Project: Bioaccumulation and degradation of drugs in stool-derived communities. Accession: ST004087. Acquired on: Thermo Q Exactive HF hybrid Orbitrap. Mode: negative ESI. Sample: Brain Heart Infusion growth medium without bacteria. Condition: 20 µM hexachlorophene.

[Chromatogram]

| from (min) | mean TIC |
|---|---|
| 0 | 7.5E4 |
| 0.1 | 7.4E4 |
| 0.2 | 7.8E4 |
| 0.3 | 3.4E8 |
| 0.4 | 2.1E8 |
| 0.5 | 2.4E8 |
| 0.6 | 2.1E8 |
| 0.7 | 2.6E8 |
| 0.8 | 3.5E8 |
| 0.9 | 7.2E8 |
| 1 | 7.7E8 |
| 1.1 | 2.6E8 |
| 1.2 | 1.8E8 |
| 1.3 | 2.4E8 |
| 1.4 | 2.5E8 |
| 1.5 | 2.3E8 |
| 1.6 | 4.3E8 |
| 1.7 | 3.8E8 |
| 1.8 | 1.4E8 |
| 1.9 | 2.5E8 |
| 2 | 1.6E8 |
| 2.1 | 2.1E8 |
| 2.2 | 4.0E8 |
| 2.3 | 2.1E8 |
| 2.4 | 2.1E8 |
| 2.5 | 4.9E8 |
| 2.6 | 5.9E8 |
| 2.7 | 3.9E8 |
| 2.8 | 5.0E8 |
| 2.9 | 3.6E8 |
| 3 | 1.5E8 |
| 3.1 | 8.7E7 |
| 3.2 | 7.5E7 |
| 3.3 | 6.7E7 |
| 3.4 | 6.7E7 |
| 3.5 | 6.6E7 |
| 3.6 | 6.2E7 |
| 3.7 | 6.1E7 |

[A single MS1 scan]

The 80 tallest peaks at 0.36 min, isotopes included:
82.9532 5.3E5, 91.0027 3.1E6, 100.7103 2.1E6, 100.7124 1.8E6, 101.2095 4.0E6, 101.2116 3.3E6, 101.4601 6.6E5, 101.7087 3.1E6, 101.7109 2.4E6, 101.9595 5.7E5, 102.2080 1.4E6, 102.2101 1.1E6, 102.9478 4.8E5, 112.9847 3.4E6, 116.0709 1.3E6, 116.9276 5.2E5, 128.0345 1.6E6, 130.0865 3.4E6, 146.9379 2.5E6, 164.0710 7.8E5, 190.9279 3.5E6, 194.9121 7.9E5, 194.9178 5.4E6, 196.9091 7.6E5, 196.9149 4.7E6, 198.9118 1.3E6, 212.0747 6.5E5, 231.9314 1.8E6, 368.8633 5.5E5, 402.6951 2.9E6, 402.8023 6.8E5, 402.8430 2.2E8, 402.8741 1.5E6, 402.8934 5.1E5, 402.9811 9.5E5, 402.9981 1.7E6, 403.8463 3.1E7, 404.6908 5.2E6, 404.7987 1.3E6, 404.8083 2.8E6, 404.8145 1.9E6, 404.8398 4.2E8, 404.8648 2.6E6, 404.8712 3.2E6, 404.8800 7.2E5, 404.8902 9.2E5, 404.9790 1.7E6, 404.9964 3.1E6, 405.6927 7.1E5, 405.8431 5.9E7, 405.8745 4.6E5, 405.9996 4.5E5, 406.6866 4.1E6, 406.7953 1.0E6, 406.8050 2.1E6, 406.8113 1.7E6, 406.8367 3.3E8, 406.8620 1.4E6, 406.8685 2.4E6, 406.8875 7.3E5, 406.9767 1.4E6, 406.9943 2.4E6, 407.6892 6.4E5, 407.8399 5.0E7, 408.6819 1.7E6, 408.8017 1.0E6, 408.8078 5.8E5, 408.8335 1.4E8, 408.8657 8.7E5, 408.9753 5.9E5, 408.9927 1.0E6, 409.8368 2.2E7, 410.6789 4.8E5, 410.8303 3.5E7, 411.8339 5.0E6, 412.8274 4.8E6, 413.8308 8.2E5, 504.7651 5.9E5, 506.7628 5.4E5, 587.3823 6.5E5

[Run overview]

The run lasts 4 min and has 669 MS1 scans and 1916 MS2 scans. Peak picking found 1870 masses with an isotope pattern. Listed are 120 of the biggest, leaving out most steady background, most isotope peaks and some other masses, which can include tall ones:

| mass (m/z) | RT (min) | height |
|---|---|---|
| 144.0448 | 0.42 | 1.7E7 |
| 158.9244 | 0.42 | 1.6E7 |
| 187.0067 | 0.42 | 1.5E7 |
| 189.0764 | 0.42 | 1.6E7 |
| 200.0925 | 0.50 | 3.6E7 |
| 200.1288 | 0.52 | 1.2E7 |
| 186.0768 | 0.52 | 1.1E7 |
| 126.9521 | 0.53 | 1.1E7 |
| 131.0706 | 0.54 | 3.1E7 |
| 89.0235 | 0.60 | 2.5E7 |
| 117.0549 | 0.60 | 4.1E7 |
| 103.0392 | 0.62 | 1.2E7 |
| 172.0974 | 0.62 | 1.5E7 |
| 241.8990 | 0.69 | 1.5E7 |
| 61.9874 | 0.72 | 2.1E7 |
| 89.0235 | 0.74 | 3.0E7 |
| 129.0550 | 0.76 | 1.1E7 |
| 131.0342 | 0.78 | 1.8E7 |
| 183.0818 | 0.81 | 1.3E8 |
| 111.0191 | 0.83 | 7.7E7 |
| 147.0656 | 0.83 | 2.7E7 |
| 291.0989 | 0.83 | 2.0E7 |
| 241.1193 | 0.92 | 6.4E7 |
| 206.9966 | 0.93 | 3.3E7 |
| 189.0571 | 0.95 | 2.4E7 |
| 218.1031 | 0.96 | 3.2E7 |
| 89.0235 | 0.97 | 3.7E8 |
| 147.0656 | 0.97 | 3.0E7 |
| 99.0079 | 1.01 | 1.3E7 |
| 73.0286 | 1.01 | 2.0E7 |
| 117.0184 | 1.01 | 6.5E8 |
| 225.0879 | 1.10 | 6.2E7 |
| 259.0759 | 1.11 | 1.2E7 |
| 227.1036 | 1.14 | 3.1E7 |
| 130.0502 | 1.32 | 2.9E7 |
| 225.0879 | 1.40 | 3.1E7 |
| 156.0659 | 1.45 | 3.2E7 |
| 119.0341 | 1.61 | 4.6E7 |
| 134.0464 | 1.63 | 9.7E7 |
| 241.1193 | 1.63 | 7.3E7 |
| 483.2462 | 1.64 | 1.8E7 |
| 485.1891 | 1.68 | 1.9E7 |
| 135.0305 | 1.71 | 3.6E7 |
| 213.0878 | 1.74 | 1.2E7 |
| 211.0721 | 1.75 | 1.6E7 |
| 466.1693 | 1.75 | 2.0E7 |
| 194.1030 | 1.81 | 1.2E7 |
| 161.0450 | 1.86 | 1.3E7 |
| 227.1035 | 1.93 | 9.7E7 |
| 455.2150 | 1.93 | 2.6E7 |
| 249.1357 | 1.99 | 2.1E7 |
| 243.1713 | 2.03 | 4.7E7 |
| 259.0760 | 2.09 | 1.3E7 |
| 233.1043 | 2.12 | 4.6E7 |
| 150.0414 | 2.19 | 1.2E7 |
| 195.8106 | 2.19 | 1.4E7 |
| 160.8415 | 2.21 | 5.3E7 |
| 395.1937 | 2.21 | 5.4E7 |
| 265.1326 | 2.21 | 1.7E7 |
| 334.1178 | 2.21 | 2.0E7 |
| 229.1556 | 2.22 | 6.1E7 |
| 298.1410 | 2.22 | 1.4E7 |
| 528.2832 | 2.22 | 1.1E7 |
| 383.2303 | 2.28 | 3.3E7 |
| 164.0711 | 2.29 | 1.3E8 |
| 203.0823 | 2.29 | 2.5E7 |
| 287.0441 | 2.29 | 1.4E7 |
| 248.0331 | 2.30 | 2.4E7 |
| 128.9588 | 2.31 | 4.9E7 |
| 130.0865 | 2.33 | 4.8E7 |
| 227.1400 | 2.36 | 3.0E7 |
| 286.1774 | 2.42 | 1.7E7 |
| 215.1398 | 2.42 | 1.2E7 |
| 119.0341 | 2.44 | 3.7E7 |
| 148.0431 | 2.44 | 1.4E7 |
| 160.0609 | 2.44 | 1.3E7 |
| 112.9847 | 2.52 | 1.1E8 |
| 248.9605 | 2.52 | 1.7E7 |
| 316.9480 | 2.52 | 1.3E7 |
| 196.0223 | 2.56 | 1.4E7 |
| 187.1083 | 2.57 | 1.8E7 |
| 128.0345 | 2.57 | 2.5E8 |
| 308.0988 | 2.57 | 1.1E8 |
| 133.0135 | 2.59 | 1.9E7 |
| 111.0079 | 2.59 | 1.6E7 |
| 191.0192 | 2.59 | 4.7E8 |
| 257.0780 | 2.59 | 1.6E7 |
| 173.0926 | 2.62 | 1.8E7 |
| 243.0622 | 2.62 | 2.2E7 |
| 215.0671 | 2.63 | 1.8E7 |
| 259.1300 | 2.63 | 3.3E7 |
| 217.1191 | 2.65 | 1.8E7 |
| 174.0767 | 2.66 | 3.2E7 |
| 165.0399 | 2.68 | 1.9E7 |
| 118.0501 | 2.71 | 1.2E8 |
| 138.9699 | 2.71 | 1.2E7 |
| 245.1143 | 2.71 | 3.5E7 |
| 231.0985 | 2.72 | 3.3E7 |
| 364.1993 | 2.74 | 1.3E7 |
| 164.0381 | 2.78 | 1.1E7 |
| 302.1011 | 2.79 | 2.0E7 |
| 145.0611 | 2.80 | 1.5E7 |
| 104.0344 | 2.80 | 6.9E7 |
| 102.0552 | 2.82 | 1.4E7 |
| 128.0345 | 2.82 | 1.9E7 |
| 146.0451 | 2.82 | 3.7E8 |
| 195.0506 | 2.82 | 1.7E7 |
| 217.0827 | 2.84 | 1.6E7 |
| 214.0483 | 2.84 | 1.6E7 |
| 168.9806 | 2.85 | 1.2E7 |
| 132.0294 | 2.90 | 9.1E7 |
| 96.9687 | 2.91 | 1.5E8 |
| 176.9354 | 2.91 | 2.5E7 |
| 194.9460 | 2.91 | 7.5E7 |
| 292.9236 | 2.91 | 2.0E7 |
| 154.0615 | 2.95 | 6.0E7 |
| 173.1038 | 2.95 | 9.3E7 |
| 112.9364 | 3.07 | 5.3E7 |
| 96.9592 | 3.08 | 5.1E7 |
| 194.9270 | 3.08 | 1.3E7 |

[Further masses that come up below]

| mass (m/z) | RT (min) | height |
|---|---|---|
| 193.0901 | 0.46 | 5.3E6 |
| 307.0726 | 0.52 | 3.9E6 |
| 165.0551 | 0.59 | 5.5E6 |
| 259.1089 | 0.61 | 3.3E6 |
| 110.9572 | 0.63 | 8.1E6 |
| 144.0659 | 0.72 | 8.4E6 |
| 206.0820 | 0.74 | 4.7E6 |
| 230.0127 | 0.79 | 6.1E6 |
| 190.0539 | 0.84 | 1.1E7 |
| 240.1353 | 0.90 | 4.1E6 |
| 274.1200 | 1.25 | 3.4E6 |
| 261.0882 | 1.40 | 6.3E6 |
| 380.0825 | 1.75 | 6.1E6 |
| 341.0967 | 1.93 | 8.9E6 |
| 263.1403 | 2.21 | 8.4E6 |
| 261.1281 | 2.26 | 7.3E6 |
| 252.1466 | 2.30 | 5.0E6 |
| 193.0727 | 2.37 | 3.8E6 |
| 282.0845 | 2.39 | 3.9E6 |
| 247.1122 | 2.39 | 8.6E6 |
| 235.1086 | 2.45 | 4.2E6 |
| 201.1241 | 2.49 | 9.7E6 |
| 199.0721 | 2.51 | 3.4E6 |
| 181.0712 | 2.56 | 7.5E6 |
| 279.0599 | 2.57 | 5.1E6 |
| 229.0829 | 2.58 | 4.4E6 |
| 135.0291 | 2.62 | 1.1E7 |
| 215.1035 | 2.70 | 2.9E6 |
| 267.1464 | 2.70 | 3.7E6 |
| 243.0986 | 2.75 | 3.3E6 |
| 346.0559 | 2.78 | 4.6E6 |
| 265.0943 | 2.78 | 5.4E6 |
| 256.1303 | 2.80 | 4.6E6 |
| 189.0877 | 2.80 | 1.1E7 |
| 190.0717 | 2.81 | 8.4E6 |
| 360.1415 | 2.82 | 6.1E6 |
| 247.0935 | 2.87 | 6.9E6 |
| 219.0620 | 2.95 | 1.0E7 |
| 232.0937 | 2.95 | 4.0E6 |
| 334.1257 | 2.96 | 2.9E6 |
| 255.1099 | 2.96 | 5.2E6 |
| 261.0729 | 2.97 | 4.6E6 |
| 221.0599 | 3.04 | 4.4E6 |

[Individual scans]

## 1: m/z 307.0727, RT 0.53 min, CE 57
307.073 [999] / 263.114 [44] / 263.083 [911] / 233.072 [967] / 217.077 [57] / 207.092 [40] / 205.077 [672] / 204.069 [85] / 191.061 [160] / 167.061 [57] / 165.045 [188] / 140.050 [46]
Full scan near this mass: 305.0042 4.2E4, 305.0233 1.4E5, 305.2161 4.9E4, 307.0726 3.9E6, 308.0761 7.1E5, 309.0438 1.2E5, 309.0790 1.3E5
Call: [M-H]- of C17H12N2O4, probably Flazin, O=C(O)c1cc2c([nH]c3ccccc32)c(-c2ccc(CO)o2)n1. Estimated probability 0.75. Likely class: Harmala alkaloids.
Possible structures for C17H12N2O4 [M-H]- (probability): Flazin, O=C(O)c1cc2c([nH]c3ccccc32)c(-c2ccc(CO)o2)n1, p=0.75; something else, p=0.25
Peak assignments: 307.073 = precursor; 263.083 = C16H11N2O2-; 233.072 = C15H9N2O-; 217.077 = C15H9N2-; 207.092 = C14H11N2-; 205.077 = C14H9N2-; 191.061 = C13H7N2-; 167.061 = C11H7N2-; 140.050 = C10H6N-

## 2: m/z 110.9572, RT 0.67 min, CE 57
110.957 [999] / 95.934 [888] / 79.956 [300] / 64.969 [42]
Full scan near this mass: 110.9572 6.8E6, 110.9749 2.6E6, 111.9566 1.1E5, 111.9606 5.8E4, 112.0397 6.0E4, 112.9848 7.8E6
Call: [M-H]- of CH4O2S2; best candidate, uncertain: (sulfanylsulfonyl)methane, CS(=O)(=O)S. Estimated probability 0.53. Likely class: Sulfonyls.
Possible structures for CH4O2S2 [M-H]- (probability): (sulfanylsulfonyl)methane, CS(=O)(=O)S, p=0.53; sulfinosulfanylmethane, CSS(=O)O, p=0.14; something else, p=0.33
Peak assignments: 110.957 = precursor; 64.969 = HO2S-

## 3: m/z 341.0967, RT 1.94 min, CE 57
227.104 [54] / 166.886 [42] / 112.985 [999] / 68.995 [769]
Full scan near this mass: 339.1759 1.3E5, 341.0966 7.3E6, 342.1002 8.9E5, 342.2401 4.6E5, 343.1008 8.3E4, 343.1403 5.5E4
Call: Tentatively Pyroglutamylvaline, CC(C)C(NC(=O)C1CCC(=O)N1)C(=O)O or a related isomer (C10H16N2O4, [M+CF3COO]-). Estimated probability 0.57. Likely class: Carboxylic acids and derivatives. Another ion of the same compound would help confirm this.
Peak assignments: 112.985 = C2F3O2-; 68.995 = CF3-

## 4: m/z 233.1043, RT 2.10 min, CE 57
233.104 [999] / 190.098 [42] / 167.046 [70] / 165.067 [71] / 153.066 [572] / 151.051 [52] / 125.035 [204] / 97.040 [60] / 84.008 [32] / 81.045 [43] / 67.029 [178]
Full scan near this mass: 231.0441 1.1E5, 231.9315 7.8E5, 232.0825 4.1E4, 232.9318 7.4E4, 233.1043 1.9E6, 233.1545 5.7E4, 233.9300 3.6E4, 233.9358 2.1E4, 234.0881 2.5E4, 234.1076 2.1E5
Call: C11H14N4O2, seen as [M-H]-. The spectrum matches Cyclo(his-pro), O=C1NC(Cc2cnc[nH]2)C(=O)N2CCCC12 (MSI level 2). Belongs to Organic acids and derivatives > Carboxylic acids and derivatives.
Peak assignments: 233.104 = precursor; 190.098 = C10H12N3O-; 165.067 = C8H9N2O2- (piece *CC1NC(=O)C2CCCN2C1=O); 153.066 = C7H9N2O2- (piece *C1NC(=O)C2CCCN2C1=O); 151.051 = C7H7N2O2- (piece *C1NC(=O)C2CCCN2C1=O); 125.035 = C5H5N2O2-; 97.040 = C4H5N2O-; 84.008 = C3H2NO2-; 81.045 = C4H5N2- (piece *Cc1cnc[nH]1); 67.029 = C3H3N2-

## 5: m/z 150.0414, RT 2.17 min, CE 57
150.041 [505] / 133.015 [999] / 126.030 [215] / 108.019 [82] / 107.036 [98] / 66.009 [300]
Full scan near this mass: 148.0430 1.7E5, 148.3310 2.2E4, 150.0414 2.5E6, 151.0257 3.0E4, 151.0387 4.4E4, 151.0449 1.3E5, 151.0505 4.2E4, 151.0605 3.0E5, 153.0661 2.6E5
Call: guanine, C5H5N5O, [M-H]-, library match (level 2). SMILES N=c1nc(O)c2nc[nH]c2[nH]1. Belongs to Imidazopyrimidines.
Peak assignments: 150.041 = precursor; 108.019 = C4H2N3O-; 107.036 = C4H3N4-

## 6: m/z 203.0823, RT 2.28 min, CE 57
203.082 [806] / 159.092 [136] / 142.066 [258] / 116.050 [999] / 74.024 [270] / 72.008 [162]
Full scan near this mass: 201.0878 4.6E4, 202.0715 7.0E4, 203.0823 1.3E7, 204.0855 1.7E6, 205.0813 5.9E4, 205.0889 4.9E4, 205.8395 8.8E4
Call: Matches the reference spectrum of Tryptophan. Formula C11H12N2O2, ion [M-H]-, structure NC(Cc1c[nH]c2ccccc12)C(=O)O. Stereochemistry is not determined. Compound class: Organoheterocyclic compounds / Indoles and derivatives.
Peak assignments: 203.082 = precursor; 159.092 = C10H11N2-; 142.066 = C10H8N-; 116.050 = C8H6N- (piece *c1c[nH]c2ccccc12); 74.024 = C2H4NO2- glycinate; 72.008 = C2H2NO2-

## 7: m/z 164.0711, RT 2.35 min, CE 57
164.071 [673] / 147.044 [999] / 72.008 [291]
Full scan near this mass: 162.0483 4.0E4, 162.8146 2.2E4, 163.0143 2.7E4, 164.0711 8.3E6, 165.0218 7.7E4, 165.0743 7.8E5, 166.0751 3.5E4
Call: Phenylalanine, NC(Cc1ccccc1)C(=O)O; C9H11NO2, [M-H]-. No standard was run. Estimated probability 0.97. Likely class: Carboxylic acids and derivatives.
Possible structures for C9H11NO2 [M-H]- (probability): Phenylalanine, NC(Cc1ccccc1)C(=O)O, p=0.97; something else, p=0.03
Peak assignments: 164.071 = precursor; 147.044 = C9H7O2-; 72.008 = C2H2NO2-

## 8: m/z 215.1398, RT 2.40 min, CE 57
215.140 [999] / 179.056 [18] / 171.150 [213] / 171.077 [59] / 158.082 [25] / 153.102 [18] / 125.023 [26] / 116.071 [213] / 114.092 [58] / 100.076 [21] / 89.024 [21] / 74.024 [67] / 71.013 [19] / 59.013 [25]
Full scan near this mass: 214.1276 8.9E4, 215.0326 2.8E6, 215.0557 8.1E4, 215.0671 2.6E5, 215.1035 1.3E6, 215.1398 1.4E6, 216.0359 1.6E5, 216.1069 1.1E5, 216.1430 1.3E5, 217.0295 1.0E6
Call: Tentatively Valylvaline, CC(C)C(N)C(=O)NC(C(=O)O)C(C)C or a related isomer (C10H20N2O3, [M-H]-). Estimated probability 0.53. Likely class: Carboxylic acids and derivatives. The spectrum may be mixed.
Peak assignments: 215.140 = precursor; 171.150 = C9H19N2O-; 171.077 = C7H11N2O3-; 158.082 = C7H12NO3-; 153.102 = C8H13N2O-; 116.071 = C5H10NO2-; 114.092 = C6H12NO-; 100.076 = C5H10NO-; 89.024 = C3H5O3-; 74.024 = C2H4NO2-; 71.013 = C3H3O2-; 59.013 = C2H3O2-

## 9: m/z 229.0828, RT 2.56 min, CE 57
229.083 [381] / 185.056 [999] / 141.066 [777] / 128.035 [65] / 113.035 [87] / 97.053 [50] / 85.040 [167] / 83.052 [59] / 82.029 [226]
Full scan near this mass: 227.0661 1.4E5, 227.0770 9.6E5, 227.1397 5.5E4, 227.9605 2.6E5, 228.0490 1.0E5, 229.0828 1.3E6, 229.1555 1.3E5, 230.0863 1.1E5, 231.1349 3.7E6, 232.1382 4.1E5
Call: Likely CC(O)C(NC(=O)C1CCC(=O)N1)C(=O)O or a close isomer (C9H14N2O5, [M-H]-). Estimated probability 0.72. Likely class: Carboxylic acids and derivatives.
Peak assignments: 229.083 = precursor; 185.056 = C7H9N2O4-; 141.066 = C6H9N2O2-; 128.035 = C5H6NO3-; 113.035 = C4H5N2O2-; 85.040 = C3H5N2O-; 82.029 = C4H4NO-

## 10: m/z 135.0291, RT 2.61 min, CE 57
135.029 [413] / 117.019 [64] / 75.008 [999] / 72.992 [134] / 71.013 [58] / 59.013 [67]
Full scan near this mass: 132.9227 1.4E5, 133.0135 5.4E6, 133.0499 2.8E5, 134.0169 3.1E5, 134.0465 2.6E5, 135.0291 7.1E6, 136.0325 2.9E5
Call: Threonic acid, C4H8O5, [M-H]-, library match (level 2). SMILES O=C(O)C(O)C(O)CO. Class: Organic oxygen compounds > Organooxygen compounds.
Peak assignments: 135.029 = precursor; 117.019 = C4H5O4-; 75.008 = C2H3O3-; 72.992 = C2HO3-; 71.013 = C3H3O2-; 59.013 = C2H3O2- acetate or sugar cross-ring ion

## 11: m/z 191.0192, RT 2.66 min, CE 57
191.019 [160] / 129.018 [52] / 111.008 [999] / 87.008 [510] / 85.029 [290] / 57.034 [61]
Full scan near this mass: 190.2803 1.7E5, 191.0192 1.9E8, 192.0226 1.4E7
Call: Level 2: Citric acid | C6H8O7 | [M-H]- | O=C(O)CC(O)(CC(=O)O)C(=O)O Isomers are not excluded. Class: Organic acids and derivatives / Carboxylic acids and derivatives.
Peak assignments: 191.019 = precursor; 129.018 = C5H5O4-; 111.008 = C5H3O3-; 87.008 = C3H3O3-; 85.029 = C4H5O2-; 57.034 = C3H5O-

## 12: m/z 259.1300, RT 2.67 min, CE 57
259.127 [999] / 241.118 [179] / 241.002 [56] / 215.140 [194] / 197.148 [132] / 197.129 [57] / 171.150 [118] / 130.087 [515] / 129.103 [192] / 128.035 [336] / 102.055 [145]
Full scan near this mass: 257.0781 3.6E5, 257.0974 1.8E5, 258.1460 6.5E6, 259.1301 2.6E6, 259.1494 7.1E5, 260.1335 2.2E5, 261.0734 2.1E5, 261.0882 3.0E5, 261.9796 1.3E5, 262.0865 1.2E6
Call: Tentatively Leu-Glu, CC(C)CC(N)C(=O)NC(CCC(=O)O)C(=O)O or a related isomer (C11H20N2O5, [M-H]-). Estimated probability 0.69. Likely class: Carboxylic acids and derivatives.
Possible structures for C11H20N2O5 [M-H]- (probability): Leu-Glu, CC(C)CC(N)C(=O)NC(CCC(=O)O)C(=O)O, p=0.10; Isoleucylglutamate, CCC(C)C(N)C(=O)NC(CCC(=O)O)C(=O)O, p=0.07; something else, p=0.83
Peak assignments: 259.127 = precursor; 241.118 = C11H17N2O4-; 215.140 = C10H19N2O3-; 197.129 = C10H17N2O2-; 171.150 = C9H19N2O-; 130.087 = C6H12NO2-; 129.103 = C6H13N2O-; 128.035 = C5H6NO3-; 102.055 = C4H8NO2-

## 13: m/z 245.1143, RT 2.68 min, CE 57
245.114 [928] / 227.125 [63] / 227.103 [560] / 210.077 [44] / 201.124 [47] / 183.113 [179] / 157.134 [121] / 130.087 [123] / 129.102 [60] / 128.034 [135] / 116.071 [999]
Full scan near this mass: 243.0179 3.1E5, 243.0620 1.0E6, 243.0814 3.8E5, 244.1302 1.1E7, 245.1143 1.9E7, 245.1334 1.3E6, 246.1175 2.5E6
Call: C10H18N2O5, [M-H]-: Val-Glu or an isomer (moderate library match). O=C(NC(CCC(=O)O)C(=O)O)C(N)C(C)C. Compound class: Carboxylic acids and derivatives.
Peak assignments: 245.114 = precursor; 227.103 = C10H15N2O4-; 201.124 = C9H17N2O3-; 183.113 = C9H15N2O2-; 157.134 = C8H17N2O-; 128.034 = C5H6NO3-; 116.071 = C5H10NO2-

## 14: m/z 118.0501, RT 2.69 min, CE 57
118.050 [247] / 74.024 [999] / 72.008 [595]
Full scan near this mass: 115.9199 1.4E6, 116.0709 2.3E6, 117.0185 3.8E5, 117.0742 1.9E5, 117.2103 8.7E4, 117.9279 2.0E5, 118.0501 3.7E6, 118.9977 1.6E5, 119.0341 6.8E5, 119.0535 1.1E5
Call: threonine, CC(O)C(N)C(=O)O; C4H9NO3, [M-H]-. No standard was run. Estimated probability 0.93. Likely class: Carboxylic acids and derivatives.
Possible structures for C4H9NO3 [M-H]- (probability): threonine, CC(O)C(N)C(=O)O, p=0.93; something else, p=0.07
Peak assignments: 118.050 = precursor; 74.024 = C2H4NO2- glycinate; 72.008 = C2H2NO2-

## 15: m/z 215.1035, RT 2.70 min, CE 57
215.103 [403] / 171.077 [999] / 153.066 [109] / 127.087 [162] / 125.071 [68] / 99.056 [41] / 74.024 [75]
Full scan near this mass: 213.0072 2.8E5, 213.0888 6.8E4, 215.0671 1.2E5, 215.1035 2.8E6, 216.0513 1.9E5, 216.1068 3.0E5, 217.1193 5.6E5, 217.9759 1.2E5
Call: Likely prolylthreonine, CC(O)C(NC(=O)C1CCCN1)C(=O)O or a close isomer (C9H16N2O4, [M-H]-). Estimated probability 0.74. Likely class: Carboxylic acids and derivatives.
Peak assignments: 215.103 = precursor; 171.077 = C7H11N2O3-; 153.066 = C7H9N2O2-; 127.087 = C6H11N2O-; 125.071 = C6H9N2O-; 99.056 = C4H7N2O-; 74.024 = C2H4NO2-

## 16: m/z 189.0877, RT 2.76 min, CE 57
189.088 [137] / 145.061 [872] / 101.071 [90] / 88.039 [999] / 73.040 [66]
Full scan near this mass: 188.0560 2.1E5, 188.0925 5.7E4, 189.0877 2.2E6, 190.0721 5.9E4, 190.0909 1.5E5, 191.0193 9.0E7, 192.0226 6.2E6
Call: Tentatively H-thr-ala-oh, CC(NC(=O)C(N)C(C)O)C(=O)O or a related isomer (C7H14N2O4, [M-H]-). Estimated probability 0.57. Likely class: Carboxylic acids and derivatives.
Peak assignments: 189.088 = precursor; 145.061 = C5H9N2O3-; 101.071 = C4H9N2O-; 88.039 = C3H6NO2-; 73.040 = C2H5N2O-

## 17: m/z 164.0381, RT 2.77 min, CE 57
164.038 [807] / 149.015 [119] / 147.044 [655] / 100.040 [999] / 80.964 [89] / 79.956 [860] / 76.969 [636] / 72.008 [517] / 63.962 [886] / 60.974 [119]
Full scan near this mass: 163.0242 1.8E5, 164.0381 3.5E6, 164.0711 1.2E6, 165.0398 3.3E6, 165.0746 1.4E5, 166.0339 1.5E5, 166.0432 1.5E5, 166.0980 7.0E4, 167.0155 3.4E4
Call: [M-H]-, C5H11NO3S, C(CC(N)C(=O)O)S(C)=O, Methionine sulfoxide [level 2]. Belongs to Organic acids and derivatives / Carboxylic acids and derivatives.
Peak assignments: 164.038 = precursor; 100.040 = C4H6NO2- (piece *CCC(N)C(=O)O); 80.964 = HO3S-; 76.969 = CHO2S-; 72.008 = C2H2NO2-; 60.974 = CHOS-

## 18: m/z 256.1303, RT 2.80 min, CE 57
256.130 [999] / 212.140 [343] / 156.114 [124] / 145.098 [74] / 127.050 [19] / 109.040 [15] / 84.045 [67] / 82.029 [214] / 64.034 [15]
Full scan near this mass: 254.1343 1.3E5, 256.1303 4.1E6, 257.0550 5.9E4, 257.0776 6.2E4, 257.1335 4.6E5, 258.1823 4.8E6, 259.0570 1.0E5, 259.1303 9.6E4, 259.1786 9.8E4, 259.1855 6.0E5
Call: Likely PyroGlu-Lys, NCCCCC(NC(=O)C1CCC(=O)N1)C(=O)O or a close isomer (C11H19N3O4, [M-H]-). Estimated probability 0.70. Likely class: Carboxylic acids and derivatives.
Peak assignments: 256.130 = precursor; 212.140 = C10H18N3O2-; 156.114 = C7H14N3O-; 145.098 = C6H13N2O2-; 127.050 = C5H7N2O2-; 109.040 = C5H5N2O-; 84.045 = C4H6NO-; 82.029 = C4H4NO-

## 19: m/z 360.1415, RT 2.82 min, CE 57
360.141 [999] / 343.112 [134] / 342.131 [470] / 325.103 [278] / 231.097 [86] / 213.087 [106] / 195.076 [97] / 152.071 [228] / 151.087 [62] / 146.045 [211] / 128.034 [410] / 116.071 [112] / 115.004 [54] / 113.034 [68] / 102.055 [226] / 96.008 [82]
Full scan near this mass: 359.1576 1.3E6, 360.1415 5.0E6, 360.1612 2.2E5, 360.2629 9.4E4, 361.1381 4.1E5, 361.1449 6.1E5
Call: Likely Asp-Val-Glu, CC(C)C(NC(=O)C(N)CC(=O)O)C(=O)NC(CCC(=O)O)C(=O)O or a close isomer (C14H23N3O8, [M-H]-). Estimated probability 0.70. Likely class: Polypeptides.
Peak assignments: 360.141 = precursor; 343.112 = C14H19N2O8-; 342.131 = C14H20N3O7-; 325.103 = C14H17N2O7-; 231.097 = C9H15N2O5-; 213.087 = C9H13N2O4-; 195.076 = C9H11N2O3-; 152.071 = C8H10NO2-; 151.087 = C8H11N2O-; 146.045 = C5H8NO4-; 128.034 = C5H6NO3-; 116.071 = C5H10NO2-; 115.004 = C4H3O4-; 113.034 = C4H5N2O2-; 102.055 = C4H8NO2-; 96.008 = C4H2NO2-

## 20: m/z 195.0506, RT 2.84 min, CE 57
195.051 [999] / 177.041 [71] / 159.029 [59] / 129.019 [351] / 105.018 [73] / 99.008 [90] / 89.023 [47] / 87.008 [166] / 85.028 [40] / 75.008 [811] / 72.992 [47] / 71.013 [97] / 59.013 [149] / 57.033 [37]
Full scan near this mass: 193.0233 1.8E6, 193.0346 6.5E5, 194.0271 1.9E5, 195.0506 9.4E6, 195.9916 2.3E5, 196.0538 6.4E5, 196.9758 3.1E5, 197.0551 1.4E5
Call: [M-H]- of C6H12O7. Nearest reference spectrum Gluconic acid, O=C(O)C(O)C(O)C(O)C(O)CO; the fit is partial, so an isomer is as likely. Class: Organooxygen compounds.
Peak assignments: 195.051 = precursor; 177.041 = C6H9O6-; 159.029 = C6H7O5-; 129.019 = C5H5O4-; 99.008 = C4H3O3-; 89.023 = C3H5O3-; 87.008 = C3H3O3-; 85.028 = C4H5O2-; 75.008 = C2H3O3-; 72.992 = C2HO3-; 71.013 = C3H3O2-; 59.013 = C2H3O2-; 57.033 = C3H5O-

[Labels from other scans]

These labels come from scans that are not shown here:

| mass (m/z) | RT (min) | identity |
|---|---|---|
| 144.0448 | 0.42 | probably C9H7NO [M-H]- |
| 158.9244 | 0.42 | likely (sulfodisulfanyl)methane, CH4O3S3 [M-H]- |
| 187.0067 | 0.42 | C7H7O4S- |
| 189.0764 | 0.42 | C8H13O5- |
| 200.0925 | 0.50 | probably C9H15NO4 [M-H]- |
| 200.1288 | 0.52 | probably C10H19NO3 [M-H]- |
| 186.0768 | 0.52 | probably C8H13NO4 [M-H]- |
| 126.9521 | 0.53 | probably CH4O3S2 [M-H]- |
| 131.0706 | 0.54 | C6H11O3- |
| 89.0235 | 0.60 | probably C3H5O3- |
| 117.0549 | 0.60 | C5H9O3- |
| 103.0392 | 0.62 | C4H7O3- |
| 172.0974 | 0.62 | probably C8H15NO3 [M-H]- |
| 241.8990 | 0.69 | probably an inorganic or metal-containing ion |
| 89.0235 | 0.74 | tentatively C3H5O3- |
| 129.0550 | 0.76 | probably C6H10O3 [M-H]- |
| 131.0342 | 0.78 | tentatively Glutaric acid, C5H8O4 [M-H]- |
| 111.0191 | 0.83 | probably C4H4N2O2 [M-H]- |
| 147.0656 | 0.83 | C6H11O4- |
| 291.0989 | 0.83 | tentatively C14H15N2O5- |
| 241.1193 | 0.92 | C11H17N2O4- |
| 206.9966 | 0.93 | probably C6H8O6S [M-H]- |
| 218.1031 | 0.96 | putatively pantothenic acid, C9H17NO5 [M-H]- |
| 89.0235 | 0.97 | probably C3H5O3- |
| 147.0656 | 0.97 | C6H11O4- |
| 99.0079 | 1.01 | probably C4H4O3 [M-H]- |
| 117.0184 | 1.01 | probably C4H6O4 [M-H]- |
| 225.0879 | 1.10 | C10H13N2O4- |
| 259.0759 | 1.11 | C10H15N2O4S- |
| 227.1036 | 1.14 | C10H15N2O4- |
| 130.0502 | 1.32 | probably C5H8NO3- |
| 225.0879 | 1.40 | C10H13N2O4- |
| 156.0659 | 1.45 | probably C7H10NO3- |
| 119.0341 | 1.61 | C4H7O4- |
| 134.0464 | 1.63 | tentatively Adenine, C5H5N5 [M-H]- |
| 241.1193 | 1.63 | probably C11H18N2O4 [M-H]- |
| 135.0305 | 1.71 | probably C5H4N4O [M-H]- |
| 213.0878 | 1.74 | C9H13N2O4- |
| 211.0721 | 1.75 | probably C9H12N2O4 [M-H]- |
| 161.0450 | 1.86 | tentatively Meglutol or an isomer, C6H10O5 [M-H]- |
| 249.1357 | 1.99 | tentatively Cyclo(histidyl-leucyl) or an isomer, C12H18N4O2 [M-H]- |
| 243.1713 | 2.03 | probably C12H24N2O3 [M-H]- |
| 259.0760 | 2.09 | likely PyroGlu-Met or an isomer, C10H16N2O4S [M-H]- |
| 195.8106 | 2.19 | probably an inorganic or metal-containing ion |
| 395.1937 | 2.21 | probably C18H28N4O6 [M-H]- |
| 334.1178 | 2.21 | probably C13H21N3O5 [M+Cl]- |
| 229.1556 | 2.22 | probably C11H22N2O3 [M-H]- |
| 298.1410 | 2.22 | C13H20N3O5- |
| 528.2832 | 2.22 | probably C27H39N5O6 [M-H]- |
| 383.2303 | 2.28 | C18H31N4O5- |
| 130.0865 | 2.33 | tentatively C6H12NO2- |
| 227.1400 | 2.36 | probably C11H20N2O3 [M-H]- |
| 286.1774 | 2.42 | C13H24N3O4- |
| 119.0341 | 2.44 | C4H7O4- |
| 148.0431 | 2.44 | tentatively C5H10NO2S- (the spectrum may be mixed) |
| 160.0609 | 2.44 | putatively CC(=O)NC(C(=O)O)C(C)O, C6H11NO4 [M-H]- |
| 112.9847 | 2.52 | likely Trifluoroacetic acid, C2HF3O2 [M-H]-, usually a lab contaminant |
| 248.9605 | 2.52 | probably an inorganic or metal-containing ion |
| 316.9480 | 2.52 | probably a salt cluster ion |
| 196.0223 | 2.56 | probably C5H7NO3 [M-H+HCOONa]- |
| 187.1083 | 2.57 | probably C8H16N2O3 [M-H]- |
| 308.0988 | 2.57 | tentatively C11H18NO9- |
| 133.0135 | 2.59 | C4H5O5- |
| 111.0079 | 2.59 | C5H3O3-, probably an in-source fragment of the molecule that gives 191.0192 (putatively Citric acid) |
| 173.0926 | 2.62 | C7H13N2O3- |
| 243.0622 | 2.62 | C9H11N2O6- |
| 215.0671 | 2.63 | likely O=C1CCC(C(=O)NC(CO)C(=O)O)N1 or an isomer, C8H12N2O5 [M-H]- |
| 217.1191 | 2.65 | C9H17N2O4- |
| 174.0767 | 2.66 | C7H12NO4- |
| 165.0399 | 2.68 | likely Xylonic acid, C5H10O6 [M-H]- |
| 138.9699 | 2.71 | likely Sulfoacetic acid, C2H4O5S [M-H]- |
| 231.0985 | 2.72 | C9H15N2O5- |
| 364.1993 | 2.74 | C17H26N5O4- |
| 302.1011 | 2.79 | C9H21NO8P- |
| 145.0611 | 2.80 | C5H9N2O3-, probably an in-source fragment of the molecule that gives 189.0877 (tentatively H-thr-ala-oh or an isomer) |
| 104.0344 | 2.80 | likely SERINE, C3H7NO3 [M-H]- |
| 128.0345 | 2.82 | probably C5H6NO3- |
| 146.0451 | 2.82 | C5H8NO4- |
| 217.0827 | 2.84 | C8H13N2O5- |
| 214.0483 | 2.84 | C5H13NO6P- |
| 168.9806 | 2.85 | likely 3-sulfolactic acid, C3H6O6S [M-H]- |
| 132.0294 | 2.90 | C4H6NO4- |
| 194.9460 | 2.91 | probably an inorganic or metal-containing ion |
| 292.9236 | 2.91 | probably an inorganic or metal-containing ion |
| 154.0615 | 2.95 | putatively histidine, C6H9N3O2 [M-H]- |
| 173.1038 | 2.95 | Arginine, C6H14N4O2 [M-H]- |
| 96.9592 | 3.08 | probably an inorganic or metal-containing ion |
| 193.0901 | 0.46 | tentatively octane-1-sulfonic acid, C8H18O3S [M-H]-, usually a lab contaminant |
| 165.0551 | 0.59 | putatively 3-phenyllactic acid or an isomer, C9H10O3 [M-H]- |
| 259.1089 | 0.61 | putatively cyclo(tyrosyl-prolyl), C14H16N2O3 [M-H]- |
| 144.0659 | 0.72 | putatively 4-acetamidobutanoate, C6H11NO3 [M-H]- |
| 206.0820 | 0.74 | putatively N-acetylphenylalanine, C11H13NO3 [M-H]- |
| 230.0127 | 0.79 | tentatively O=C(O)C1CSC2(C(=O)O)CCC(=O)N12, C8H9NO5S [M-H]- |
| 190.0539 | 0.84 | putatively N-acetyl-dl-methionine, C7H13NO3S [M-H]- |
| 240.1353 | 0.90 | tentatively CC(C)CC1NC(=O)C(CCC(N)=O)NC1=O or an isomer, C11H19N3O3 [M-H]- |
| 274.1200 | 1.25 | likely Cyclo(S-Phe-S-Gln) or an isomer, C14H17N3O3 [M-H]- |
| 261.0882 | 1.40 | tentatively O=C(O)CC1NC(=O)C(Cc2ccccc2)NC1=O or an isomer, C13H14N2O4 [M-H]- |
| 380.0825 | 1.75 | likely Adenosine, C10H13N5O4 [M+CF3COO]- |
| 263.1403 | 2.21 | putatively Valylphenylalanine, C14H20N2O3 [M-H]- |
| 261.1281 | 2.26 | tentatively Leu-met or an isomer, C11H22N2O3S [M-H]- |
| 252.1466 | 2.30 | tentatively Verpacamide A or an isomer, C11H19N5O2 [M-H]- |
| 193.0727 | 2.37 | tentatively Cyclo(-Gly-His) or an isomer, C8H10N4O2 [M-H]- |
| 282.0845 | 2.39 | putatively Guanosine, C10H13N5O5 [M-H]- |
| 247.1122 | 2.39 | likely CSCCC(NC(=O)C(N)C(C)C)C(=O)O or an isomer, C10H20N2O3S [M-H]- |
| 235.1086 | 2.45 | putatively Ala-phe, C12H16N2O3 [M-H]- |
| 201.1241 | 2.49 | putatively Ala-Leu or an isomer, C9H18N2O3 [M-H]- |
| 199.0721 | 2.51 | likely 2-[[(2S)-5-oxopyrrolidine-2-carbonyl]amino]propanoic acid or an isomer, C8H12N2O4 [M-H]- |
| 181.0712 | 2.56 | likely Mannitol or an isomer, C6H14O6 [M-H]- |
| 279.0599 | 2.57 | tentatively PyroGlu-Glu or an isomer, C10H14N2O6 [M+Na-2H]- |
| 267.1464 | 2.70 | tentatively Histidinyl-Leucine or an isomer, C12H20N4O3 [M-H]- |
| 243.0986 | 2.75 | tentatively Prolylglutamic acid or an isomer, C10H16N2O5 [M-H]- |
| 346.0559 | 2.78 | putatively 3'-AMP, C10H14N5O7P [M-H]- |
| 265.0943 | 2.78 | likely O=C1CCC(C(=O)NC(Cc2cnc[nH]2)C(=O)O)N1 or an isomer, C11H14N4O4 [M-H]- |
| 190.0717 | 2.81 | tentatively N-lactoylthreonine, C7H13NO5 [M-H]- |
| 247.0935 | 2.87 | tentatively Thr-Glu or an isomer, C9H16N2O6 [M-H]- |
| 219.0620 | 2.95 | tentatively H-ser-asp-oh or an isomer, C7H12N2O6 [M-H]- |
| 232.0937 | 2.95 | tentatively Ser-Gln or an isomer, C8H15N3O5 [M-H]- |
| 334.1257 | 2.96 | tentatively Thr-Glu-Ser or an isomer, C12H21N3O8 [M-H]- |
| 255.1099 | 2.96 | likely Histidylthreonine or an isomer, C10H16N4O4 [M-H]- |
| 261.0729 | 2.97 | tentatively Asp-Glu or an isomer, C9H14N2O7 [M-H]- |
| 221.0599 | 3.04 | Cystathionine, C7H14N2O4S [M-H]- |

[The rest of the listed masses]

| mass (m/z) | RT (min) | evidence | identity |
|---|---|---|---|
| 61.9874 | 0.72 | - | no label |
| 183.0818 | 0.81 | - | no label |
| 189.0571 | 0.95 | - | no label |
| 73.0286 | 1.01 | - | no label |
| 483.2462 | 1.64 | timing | probably [2M-H]- of the molecule that gives 241.1193 (C11H18N2O4) |
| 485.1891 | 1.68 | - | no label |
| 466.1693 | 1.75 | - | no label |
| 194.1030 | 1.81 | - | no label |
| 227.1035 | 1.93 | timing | probably [M-H]- of the molecule that gives 341.0967 (tentatively Pyroglutamylvaline or an isomer) |
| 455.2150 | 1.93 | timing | probably [2M-H]- of the molecule that gives 341.0967 (tentatively Pyroglutamylvaline or an isomer) |
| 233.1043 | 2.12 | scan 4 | putatively Cyclo(his-pro), C11H14N4O2 [M-H]- |
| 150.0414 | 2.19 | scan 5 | putatively guanine, C5H5N5O [M-H]- |
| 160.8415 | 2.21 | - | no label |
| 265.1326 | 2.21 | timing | probably [M+Cl]- of the molecule that gives 229.1556 (C11H22N2O3) |
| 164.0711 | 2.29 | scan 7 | Phenylalanine, C9H11NO2 [M-H]- |
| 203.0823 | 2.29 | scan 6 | putatively Tryptophan, C11H12N2O2 [M-H]- |
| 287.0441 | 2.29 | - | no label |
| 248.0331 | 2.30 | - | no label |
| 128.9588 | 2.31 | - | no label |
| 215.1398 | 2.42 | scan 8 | tentatively Valylvaline or an isomer, C10H20N2O3 [M-H]- (the spectrum may be mixed) |
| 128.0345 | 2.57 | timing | probably [M-H]- of the molecule that gives 196.0223 (C5H7NO3) |
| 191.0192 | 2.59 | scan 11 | putatively Citric acid, C6H8O7 [M-H]- |
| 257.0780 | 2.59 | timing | probably [M-H]- of the molecule that gives 279.0599 (tentatively PyroGlu-Glu or an isomer) |
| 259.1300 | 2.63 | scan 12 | tentatively Leu-Glu or an isomer, C11H20N2O5 [M-H]- |
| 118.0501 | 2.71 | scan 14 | threonine, C4H9NO3 [M-H]- |
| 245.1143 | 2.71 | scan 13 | tentatively Val-Glu or an isomer, C10H18N2O5 [M-H]- |
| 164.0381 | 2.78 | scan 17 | putatively Methionine sulfoxide, C5H11NO3S [M-H]- |
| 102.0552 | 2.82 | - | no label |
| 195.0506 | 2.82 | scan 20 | tentatively Gluconic acid or an isomer, C6H12O7 [M-H]- |
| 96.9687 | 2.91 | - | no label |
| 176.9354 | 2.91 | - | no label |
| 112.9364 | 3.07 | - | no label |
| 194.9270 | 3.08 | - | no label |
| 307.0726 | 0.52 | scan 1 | likely Flazin, C17H12N2O4 [M-H]- |
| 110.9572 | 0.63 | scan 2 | tentatively (sulfanylsulfonyl)methane, CH4O2S2 [M-H]- |
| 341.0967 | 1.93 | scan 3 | tentatively Pyroglutamylvaline or an isomer, C10H16N2O4 [M+CF3COO]- |
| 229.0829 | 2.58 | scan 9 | likely CC(O)C(NC(=O)C1CCC(=O)N1)C(=O)O or an isomer, C9H14N2O5 [M-H]- |
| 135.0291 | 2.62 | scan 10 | putatively Threonic acid, C4H8O5 [M-H]- |
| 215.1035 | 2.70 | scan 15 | likely prolylthreonine or an isomer, C9H16N2O4 [M-H]- |
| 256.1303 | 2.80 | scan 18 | likely PyroGlu-Lys or an isomer, C11H19N3O4 [M-H]- |
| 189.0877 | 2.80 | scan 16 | tentatively H-thr-ala-oh or an isomer, C7H14N2O4 [M-H]- |
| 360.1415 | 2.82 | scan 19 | likely Asp-Val-Glu or an isomer, C14H23N3O8 [M-H]- |

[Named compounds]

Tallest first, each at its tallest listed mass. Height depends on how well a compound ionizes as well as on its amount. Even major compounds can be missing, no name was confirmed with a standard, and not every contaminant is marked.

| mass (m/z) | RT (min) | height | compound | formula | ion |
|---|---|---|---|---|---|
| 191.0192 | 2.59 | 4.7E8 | putatively Citric acid | C6H8O7 | [M-H]- |
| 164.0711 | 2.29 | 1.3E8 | Phenylalanine | C9H11NO2 | [M-H]- |
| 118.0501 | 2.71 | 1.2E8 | threonine | C4H9NO3 | [M-H]- |
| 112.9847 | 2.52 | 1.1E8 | likely Trifluoroacetic acid, usually a lab contaminant | C2HF3O2 | [M-H]- |
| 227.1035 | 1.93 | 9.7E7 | tentatively Pyroglutamylvaline or an isomer | C10H16N2O4 | probably [M-H]- |
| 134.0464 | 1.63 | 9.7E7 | tentatively Adenine | C5H5N5 | [M-H]- |
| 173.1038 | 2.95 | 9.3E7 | Arginine | C6H14N4O2 | [M-H]- |
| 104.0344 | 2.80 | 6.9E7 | likely SERINE | C3H7NO3 | [M-H]- |
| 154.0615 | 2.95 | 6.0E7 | putatively histidine | C6H9N3O2 | [M-H]- |
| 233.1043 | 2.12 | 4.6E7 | putatively Cyclo(his-pro) | C11H14N4O2 | [M-H]- |
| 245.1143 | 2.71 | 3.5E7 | tentatively Val-Glu or an isomer | C10H18N2O5 | [M-H]- |
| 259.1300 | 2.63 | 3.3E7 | tentatively Leu-Glu or an isomer | C11H20N2O5 | [M-H]- |
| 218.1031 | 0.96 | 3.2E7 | putatively pantothenic acid | C9H17NO5 | [M-H]- |
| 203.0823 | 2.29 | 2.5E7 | putatively Tryptophan | C11H12N2O2 | [M-H]- |
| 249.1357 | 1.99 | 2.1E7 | tentatively Cyclo(histidyl-leucyl) or an isomer | C12H18N4O2 | [M-H]- |
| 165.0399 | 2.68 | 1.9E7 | likely Xylonic acid | C5H10O6 | [M-H]- |
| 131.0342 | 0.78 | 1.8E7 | tentatively Glutaric acid | C5H8O4 | [M-H]- |
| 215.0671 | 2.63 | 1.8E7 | likely O=C1CCC(C(=O)NC(CO)C(=O)O)N1 or an isomer | C8H12N2O5 | [M-H]- |
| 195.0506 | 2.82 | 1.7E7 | tentatively Gluconic acid or an isomer | C6H12O7 | [M-H]- |
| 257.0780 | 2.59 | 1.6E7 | tentatively PyroGlu-Glu or an isomer | C10H14N2O6 | probably [M-H]- |
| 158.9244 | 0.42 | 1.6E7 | likely (sulfodisulfanyl)methane | CH4O3S3 | [M-H]- |
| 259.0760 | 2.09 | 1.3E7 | likely PyroGlu-Met or an isomer | C10H16N2O4S | [M-H]- |
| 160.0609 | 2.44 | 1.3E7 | putatively CC(=O)NC(C(=O)O)C(C)O | C6H11NO4 | [M-H]- |
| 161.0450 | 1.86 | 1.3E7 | tentatively Meglutol or an isomer | C6H10O5 | [M-H]- |
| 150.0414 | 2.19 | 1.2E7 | putatively guanine | C5H5N5O | [M-H]- |
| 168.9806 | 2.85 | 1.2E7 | likely 3-sulfolactic acid | C3H6O6S | [M-H]- |
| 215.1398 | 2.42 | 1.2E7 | tentatively Valylvaline or an isomer (the spectrum may be mixed) | C10H20N2O3 | [M-H]- |
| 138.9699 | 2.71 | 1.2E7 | likely Sulfoacetic acid | C2H4O5S | [M-H]- |
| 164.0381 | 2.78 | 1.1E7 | putatively Methionine sulfoxide | C5H11NO3S | [M-H]- |
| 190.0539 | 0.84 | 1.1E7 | putatively N-acetyl-dl-methionine | C7H13NO3S | [M-H]- |
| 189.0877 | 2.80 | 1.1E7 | tentatively H-thr-ala-oh or an isomer | C7H14N2O4 | [M-H]- |
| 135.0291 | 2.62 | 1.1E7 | putatively Threonic acid | C4H8O5 | [M-H]- |
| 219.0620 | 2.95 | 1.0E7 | tentatively H-ser-asp-oh or an isomer | C7H12N2O6 | [M-H]- |
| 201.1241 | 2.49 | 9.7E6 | putatively Ala-Leu or an isomer | C9H18N2O3 | [M-H]- |
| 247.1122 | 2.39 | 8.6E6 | likely CSCCC(NC(=O)C(N)C(C)C)C(=O)O or an isomer | C10H20N2O3S | [M-H]- |
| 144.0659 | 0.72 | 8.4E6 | putatively 4-acetamidobutanoate | C6H11NO3 | [M-H]- |
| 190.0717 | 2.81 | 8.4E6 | tentatively N-lactoylthreonine | C7H13NO5 | [M-H]- |
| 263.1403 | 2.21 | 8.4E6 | putatively Valylphenylalanine | C14H20N2O3 | [M-H]- |
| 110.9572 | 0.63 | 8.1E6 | tentatively (sulfanylsulfonyl)methane | CH4O2S2 | [M-H]- |
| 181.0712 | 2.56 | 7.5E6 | likely Mannitol or an isomer | C6H14O6 | [M-H]- |
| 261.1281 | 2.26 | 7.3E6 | tentatively Leu-met or an isomer | C11H22N2O3S | [M-H]- |
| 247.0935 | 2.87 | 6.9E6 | tentatively Thr-Glu or an isomer | C9H16N2O6 | [M-H]- |
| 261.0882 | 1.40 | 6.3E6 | tentatively O=C(O)CC1NC(=O)C(Cc2ccccc2)NC1=O or an isomer | C13H14N2O4 | [M-H]- |
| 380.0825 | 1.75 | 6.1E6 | likely Adenosine | C10H13N5O4 | [M+CF3COO]- |
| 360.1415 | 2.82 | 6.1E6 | likely Asp-Val-Glu or an isomer | C14H23N3O8 | [M-H]- |
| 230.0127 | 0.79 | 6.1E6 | tentatively O=C(O)C1CSC2(C(=O)O)CCC(=O)N12 | C8H9NO5S | [M-H]- |
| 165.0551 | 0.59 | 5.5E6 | putatively 3-phenyllactic acid or an isomer | C9H10O3 | [M-H]- |
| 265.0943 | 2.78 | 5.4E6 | likely O=C1CCC(C(=O)NC(Cc2cnc[nH]2)C(=O)O)N1 or an isomer | C11H14N4O4 | [M-H]- |
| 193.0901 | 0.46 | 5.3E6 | tentatively octane-1-sulfonic acid, usually a lab contaminant | C8H18O3S | [M-H]- |
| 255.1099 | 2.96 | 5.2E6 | likely Histidylthreonine or an isomer | C10H16N4O4 | [M-H]- |
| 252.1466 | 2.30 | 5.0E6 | tentatively Verpacamide A or an isomer | C11H19N5O2 | [M-H]- |
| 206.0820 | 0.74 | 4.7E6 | putatively N-acetylphenylalanine | C11H13NO3 | [M-H]- |
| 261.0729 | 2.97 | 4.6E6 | tentatively Asp-Glu or an isomer | C9H14N2O7 | [M-H]- |
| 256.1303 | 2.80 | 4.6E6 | likely PyroGlu-Lys or an isomer | C11H19N3O4 | [M-H]- |
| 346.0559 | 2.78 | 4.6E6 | putatively 3'-AMP | C10H14N5O7P | [M-H]- |
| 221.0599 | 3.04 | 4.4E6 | Cystathionine | C7H14N2O4S | [M-H]- |
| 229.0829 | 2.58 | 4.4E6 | likely CC(O)C(NC(=O)C1CCC(=O)N1)C(=O)O or an isomer | C9H14N2O5 | [M-H]- |
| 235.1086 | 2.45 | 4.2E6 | putatively Ala-phe | C12H16N2O3 | [M-H]- |
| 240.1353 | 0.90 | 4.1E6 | tentatively CC(C)CC1NC(=O)C(CCC(N)=O)NC1=O or an isomer | C11H19N3O3 | [M-H]- |
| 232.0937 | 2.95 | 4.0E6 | tentatively Ser-Gln or an isomer | C8H15N3O5 | [M-H]- |
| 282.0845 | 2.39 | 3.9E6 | putatively Guanosine | C10H13N5O5 | [M-H]- |
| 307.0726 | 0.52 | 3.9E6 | likely Flazin | C17H12N2O4 | [M-H]- |
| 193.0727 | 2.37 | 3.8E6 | tentatively Cyclo(-Gly-His) or an isomer | C8H10N4O2 | [M-H]- |
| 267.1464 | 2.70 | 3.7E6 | tentatively Histidinyl-Leucine or an isomer | C12H20N4O3 | [M-H]- |
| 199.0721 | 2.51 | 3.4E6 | likely 2-[[(2S)-5-oxopyrrolidine-2-carbonyl]amino]propanoic acid or an isomer | C8H12N2O4 | [M-H]- |
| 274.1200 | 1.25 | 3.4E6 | likely Cyclo(S-Phe-S-Gln) or an isomer | C14H17N3O3 | [M-H]- |
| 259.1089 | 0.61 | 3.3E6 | putatively cyclo(tyrosyl-prolyl) | C14H16N2O3 | [M-H]- |
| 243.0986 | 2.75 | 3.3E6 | tentatively Prolylglutamic acid or an isomer | C10H16N2O5 | [M-H]- |
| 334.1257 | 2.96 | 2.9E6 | tentatively Thr-Glu-Ser or an isomer | C12H21N3O8 | [M-H]- |
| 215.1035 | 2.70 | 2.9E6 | likely prolylthreonine or an isomer | C9H16N2O4 | [M-H]- |